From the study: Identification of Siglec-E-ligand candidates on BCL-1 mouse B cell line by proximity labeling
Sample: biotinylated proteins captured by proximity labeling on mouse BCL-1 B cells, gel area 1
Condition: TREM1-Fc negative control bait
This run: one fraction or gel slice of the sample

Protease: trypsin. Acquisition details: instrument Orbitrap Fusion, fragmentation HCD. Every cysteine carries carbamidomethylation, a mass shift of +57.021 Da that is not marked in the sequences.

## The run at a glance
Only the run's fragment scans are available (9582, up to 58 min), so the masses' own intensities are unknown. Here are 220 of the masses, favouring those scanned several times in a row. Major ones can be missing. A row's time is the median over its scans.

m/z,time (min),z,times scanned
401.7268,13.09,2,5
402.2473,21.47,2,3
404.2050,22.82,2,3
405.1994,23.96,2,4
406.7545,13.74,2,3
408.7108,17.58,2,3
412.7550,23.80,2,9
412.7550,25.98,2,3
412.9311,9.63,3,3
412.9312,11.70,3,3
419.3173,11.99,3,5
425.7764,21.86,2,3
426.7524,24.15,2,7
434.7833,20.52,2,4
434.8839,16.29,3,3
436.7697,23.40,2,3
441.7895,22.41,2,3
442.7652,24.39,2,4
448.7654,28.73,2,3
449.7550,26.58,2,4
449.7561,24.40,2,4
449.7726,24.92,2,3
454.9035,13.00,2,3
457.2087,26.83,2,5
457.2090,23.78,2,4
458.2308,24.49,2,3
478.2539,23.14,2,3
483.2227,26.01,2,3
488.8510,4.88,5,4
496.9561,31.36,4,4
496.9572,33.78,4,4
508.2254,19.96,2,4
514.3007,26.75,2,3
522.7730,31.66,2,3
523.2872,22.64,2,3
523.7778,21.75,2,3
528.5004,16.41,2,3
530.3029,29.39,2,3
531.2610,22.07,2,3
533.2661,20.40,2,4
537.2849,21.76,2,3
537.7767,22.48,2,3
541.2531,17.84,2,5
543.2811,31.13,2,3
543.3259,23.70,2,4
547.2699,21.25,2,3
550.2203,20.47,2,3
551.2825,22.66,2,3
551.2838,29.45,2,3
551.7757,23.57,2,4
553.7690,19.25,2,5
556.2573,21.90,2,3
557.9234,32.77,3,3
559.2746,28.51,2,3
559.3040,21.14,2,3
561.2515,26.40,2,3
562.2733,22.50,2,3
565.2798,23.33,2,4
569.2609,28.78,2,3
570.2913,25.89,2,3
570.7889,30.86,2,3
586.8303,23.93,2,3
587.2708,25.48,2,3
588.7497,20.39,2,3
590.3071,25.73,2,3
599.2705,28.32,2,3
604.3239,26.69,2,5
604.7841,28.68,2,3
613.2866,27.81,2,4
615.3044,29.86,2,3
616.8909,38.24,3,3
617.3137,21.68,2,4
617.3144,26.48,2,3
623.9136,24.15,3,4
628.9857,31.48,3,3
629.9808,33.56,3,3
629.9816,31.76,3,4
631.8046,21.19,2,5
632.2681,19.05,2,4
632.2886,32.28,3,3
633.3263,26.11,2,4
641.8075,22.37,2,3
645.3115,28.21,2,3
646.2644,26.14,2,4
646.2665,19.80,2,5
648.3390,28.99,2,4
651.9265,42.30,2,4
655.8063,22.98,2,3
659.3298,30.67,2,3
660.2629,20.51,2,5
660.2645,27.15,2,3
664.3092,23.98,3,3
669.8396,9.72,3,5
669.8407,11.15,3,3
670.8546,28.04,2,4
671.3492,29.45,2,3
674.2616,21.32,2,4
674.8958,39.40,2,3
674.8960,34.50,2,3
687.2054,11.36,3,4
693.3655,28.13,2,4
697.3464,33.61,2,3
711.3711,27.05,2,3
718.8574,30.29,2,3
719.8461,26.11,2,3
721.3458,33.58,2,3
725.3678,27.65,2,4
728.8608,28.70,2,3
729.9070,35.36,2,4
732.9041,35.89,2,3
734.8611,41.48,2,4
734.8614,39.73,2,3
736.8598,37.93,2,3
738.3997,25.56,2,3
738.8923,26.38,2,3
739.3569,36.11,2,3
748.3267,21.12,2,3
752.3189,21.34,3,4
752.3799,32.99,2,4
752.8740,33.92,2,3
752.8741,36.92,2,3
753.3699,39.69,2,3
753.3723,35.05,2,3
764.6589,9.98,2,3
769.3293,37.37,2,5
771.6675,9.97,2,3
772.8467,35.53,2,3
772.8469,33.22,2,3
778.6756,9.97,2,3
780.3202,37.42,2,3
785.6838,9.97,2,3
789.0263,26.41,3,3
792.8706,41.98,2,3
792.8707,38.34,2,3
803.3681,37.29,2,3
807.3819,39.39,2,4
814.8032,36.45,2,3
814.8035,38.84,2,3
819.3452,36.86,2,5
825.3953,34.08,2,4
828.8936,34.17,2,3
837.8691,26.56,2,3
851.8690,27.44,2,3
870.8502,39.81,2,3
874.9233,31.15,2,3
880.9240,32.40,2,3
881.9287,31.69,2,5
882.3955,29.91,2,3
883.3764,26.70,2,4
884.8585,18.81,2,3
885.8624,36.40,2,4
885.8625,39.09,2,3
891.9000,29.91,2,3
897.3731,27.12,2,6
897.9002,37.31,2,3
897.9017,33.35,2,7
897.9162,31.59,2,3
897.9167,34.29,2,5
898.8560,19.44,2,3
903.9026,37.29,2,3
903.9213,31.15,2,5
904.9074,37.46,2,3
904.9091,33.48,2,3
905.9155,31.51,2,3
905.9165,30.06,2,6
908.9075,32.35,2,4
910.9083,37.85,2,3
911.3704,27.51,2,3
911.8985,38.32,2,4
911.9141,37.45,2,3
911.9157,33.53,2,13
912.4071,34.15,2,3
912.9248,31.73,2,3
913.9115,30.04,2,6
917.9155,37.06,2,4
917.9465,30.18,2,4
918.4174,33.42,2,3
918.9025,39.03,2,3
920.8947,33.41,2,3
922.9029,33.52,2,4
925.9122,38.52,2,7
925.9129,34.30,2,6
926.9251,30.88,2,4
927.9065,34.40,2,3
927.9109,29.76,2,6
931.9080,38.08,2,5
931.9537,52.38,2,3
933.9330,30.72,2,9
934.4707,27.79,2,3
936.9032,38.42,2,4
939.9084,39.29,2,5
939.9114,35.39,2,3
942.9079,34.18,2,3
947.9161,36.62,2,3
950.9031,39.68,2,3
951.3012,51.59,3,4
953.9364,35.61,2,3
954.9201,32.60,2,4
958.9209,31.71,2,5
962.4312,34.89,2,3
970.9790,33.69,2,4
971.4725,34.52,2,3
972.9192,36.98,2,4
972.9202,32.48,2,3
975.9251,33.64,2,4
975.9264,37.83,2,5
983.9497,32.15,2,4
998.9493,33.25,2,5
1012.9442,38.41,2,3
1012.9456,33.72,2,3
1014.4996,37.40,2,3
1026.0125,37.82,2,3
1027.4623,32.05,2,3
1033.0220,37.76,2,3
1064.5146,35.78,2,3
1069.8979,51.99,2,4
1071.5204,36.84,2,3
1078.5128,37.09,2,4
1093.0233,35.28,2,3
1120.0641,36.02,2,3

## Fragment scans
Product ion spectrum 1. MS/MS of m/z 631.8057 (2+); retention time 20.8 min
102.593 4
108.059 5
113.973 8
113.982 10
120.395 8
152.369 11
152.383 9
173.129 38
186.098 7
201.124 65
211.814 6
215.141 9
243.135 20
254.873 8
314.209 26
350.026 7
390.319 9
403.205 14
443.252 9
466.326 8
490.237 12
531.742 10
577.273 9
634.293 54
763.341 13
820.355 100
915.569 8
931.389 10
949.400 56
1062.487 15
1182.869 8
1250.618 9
Candidates:
#1 SLLEGEGSSGGGGR (very strong)
Explained peaks:
173.129	a2
201.124	b2
215.141	internal-LE-CO
243.135	internal-LE
314.209	b3
403.205	y5
443.252	b4
490.237	y6
531.742	y12++
577.273	y7
634.293	y8
763.341	y9
820.355	y10
931.389	y11-H2O
949.400	y11
1062.487	y12

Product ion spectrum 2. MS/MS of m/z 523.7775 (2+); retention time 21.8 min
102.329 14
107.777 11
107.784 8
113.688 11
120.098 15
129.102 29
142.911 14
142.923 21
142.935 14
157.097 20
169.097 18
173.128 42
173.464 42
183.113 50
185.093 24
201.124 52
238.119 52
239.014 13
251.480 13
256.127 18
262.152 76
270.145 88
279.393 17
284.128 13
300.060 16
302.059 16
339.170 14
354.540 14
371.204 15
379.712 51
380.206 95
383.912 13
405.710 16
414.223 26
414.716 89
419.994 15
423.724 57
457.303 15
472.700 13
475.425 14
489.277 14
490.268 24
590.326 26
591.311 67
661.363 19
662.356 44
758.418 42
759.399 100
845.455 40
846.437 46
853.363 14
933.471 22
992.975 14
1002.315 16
Candidates:
#1 LSSPATLN(+0.98)SR (very strong)
Explained peaks:
157.097	internal-SP-CO
169.097	internal-PA
173.128	a2
183.113	b2-H2O
185.093	internal-SP
201.124	b2
262.152	y2
270.145	b3-H2O
371.204	y7-H2O++
380.206	y7++
414.716	y8-H2O++
423.724	y8++
490.268	y4
591.311	y5
662.356	y6
759.399	y7
846.437	y8
933.471	y9

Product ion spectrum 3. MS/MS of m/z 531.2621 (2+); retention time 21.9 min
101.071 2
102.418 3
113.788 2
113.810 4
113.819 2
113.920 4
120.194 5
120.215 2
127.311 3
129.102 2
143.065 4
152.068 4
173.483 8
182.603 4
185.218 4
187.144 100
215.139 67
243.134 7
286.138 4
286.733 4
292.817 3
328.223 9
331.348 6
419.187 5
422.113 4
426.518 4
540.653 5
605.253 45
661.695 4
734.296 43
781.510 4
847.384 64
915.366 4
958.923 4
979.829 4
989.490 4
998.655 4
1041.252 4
Candidates:
#1 TLLEGEES(+27.99)R (strong)
Explained peaks:
187.144	a2
215.139	b2
243.134	internal-LE
328.223	b3
419.187	y3
605.253	y5
734.296	y6
847.384	y7

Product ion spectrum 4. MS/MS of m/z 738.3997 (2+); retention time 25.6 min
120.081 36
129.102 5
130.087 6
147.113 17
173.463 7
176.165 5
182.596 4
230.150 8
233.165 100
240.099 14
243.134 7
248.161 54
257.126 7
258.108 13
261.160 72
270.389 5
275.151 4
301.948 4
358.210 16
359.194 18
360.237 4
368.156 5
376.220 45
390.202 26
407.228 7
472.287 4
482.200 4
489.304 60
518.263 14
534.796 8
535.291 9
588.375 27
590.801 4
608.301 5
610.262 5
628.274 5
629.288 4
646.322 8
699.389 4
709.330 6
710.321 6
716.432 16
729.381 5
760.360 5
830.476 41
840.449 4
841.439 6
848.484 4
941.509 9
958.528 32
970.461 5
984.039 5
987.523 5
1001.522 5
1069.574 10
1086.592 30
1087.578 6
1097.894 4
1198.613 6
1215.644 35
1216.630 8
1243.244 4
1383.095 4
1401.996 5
Candidates:
#1 FLEQQNQVLQTK (very strong)
Explained peaks:
120.081	F immonium
129.102	y1-H2O
130.087	y1-NH3
147.113	y1
230.150	y2-H2O
233.165	a2
240.099	internal-EQ-H2O
243.134	internal-LE
248.161	y2
257.126	internal-QQ
258.108	internal-EQ
261.160	b2
358.210	y3-H2O
359.194	y3-NH3
376.220	y3
390.202	b3
407.228	y7-NH3++
489.304	y4
518.263	b4
534.796	y9-H2O++
535.291	y9-NH3++
588.375	y5
629.288	b5-NH3
646.322	b5
716.432	y6
760.360	b6
830.476	y7
941.509	y8-NH3
958.528	y8
970.461	b8-NH3
1069.574	y9-NH3
1086.592	y9
1198.613	y10-NH3
1215.644	y10

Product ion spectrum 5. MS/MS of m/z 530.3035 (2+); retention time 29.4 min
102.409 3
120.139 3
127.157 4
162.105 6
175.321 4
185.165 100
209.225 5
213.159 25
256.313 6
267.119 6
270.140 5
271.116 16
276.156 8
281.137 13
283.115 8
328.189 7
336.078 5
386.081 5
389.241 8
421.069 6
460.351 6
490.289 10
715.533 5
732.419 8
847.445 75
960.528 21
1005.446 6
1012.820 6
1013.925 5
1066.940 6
Candidates:
#1 VLDELTLT(+27.99)K (strong)
Explained peaks:
185.165	a2
213.159	b2
276.156	y2
328.189	b3
389.241	y3
490.289	y4
732.419	y6
847.445	y7
960.528	y8

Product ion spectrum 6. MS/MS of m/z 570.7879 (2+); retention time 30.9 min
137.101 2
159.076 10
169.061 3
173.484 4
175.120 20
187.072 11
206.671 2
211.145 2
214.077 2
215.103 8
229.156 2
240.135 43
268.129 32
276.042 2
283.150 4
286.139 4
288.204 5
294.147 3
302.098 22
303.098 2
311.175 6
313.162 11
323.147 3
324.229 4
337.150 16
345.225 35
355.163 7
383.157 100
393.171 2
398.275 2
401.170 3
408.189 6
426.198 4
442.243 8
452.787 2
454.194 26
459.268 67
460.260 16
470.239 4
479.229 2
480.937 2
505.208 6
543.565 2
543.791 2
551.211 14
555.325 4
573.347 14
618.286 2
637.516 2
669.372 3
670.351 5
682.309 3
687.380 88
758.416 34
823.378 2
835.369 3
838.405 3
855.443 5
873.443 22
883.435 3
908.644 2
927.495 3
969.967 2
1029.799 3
Candidates:
#1 (-17.03)-QGVDADINGLR (very strong)
Explained peaks:
159.076	internal-DA-CO
169.061	b2
175.120	y1
187.072	internal-DA
215.103	internal-VD
240.135	a3
268.129	b3
286.139	internal-VDA
288.204	y2
302.098	internal-DAD
345.225	y3
355.163	a4
383.157	b4
401.170	internal-VDAD
426.198	a5
442.243	y4-NH3
454.194	b5
459.268	y4
551.211	b6-H2O
555.325	y5-NH3
669.372	y6-H2O
670.351	y6-NH3
682.309	b7
687.380	y6
758.416	y7
873.443	y8

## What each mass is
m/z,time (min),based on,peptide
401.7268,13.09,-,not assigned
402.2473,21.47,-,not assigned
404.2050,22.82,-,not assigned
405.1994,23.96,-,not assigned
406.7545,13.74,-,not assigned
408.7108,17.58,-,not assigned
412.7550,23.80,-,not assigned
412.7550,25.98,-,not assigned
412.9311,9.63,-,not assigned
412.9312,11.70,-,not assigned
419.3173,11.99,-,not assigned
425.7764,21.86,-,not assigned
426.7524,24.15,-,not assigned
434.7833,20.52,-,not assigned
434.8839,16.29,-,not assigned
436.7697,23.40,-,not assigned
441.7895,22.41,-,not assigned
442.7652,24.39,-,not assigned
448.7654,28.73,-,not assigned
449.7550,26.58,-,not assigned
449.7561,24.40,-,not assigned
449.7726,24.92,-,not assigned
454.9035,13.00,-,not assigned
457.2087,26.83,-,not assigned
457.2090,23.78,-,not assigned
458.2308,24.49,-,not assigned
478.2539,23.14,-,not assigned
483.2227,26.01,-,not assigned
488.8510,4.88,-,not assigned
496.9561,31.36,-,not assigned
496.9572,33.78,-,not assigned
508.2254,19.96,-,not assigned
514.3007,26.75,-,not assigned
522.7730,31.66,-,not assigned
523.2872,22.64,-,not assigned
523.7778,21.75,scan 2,LSSPATLN(+0.98)SR
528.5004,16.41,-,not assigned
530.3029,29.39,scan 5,VLDELTLT(+27.99)K
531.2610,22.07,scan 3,TLLEGEES(+27.99)R
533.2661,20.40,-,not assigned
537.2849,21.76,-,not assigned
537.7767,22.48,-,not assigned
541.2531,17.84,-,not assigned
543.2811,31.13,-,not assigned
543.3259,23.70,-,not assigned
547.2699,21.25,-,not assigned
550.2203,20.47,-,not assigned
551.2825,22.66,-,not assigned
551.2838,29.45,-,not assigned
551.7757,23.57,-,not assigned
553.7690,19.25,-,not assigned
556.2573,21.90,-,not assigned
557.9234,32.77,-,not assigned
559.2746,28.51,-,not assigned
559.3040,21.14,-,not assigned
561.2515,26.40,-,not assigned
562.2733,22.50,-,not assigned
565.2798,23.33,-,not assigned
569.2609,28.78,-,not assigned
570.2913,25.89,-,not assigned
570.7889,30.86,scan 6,(-17.03)-QGVDADINGLR
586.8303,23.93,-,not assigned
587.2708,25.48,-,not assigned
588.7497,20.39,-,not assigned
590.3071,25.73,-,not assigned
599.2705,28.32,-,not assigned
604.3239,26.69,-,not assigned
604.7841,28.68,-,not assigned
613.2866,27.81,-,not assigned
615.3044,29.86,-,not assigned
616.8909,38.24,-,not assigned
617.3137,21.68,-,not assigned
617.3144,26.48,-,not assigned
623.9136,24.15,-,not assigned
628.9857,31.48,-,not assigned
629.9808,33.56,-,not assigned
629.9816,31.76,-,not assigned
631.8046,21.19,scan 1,SLLEGEGSSGGGGR
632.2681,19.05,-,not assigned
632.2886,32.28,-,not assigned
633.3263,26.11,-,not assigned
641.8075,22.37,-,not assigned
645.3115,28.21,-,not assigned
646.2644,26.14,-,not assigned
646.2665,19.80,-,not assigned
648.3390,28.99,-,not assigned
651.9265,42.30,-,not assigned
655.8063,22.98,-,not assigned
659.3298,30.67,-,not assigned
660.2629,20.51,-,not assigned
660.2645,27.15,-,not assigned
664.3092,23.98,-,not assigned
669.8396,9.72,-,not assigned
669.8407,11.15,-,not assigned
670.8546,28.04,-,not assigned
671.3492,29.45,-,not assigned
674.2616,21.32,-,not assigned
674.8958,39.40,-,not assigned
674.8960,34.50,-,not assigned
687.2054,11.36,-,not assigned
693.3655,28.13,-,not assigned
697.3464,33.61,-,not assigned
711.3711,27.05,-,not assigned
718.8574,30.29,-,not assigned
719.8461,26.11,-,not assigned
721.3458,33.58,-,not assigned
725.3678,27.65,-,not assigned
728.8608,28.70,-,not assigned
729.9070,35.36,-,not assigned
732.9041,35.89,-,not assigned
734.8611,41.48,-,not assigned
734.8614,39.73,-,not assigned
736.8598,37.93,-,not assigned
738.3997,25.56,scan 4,FLEQQNQVLQTK
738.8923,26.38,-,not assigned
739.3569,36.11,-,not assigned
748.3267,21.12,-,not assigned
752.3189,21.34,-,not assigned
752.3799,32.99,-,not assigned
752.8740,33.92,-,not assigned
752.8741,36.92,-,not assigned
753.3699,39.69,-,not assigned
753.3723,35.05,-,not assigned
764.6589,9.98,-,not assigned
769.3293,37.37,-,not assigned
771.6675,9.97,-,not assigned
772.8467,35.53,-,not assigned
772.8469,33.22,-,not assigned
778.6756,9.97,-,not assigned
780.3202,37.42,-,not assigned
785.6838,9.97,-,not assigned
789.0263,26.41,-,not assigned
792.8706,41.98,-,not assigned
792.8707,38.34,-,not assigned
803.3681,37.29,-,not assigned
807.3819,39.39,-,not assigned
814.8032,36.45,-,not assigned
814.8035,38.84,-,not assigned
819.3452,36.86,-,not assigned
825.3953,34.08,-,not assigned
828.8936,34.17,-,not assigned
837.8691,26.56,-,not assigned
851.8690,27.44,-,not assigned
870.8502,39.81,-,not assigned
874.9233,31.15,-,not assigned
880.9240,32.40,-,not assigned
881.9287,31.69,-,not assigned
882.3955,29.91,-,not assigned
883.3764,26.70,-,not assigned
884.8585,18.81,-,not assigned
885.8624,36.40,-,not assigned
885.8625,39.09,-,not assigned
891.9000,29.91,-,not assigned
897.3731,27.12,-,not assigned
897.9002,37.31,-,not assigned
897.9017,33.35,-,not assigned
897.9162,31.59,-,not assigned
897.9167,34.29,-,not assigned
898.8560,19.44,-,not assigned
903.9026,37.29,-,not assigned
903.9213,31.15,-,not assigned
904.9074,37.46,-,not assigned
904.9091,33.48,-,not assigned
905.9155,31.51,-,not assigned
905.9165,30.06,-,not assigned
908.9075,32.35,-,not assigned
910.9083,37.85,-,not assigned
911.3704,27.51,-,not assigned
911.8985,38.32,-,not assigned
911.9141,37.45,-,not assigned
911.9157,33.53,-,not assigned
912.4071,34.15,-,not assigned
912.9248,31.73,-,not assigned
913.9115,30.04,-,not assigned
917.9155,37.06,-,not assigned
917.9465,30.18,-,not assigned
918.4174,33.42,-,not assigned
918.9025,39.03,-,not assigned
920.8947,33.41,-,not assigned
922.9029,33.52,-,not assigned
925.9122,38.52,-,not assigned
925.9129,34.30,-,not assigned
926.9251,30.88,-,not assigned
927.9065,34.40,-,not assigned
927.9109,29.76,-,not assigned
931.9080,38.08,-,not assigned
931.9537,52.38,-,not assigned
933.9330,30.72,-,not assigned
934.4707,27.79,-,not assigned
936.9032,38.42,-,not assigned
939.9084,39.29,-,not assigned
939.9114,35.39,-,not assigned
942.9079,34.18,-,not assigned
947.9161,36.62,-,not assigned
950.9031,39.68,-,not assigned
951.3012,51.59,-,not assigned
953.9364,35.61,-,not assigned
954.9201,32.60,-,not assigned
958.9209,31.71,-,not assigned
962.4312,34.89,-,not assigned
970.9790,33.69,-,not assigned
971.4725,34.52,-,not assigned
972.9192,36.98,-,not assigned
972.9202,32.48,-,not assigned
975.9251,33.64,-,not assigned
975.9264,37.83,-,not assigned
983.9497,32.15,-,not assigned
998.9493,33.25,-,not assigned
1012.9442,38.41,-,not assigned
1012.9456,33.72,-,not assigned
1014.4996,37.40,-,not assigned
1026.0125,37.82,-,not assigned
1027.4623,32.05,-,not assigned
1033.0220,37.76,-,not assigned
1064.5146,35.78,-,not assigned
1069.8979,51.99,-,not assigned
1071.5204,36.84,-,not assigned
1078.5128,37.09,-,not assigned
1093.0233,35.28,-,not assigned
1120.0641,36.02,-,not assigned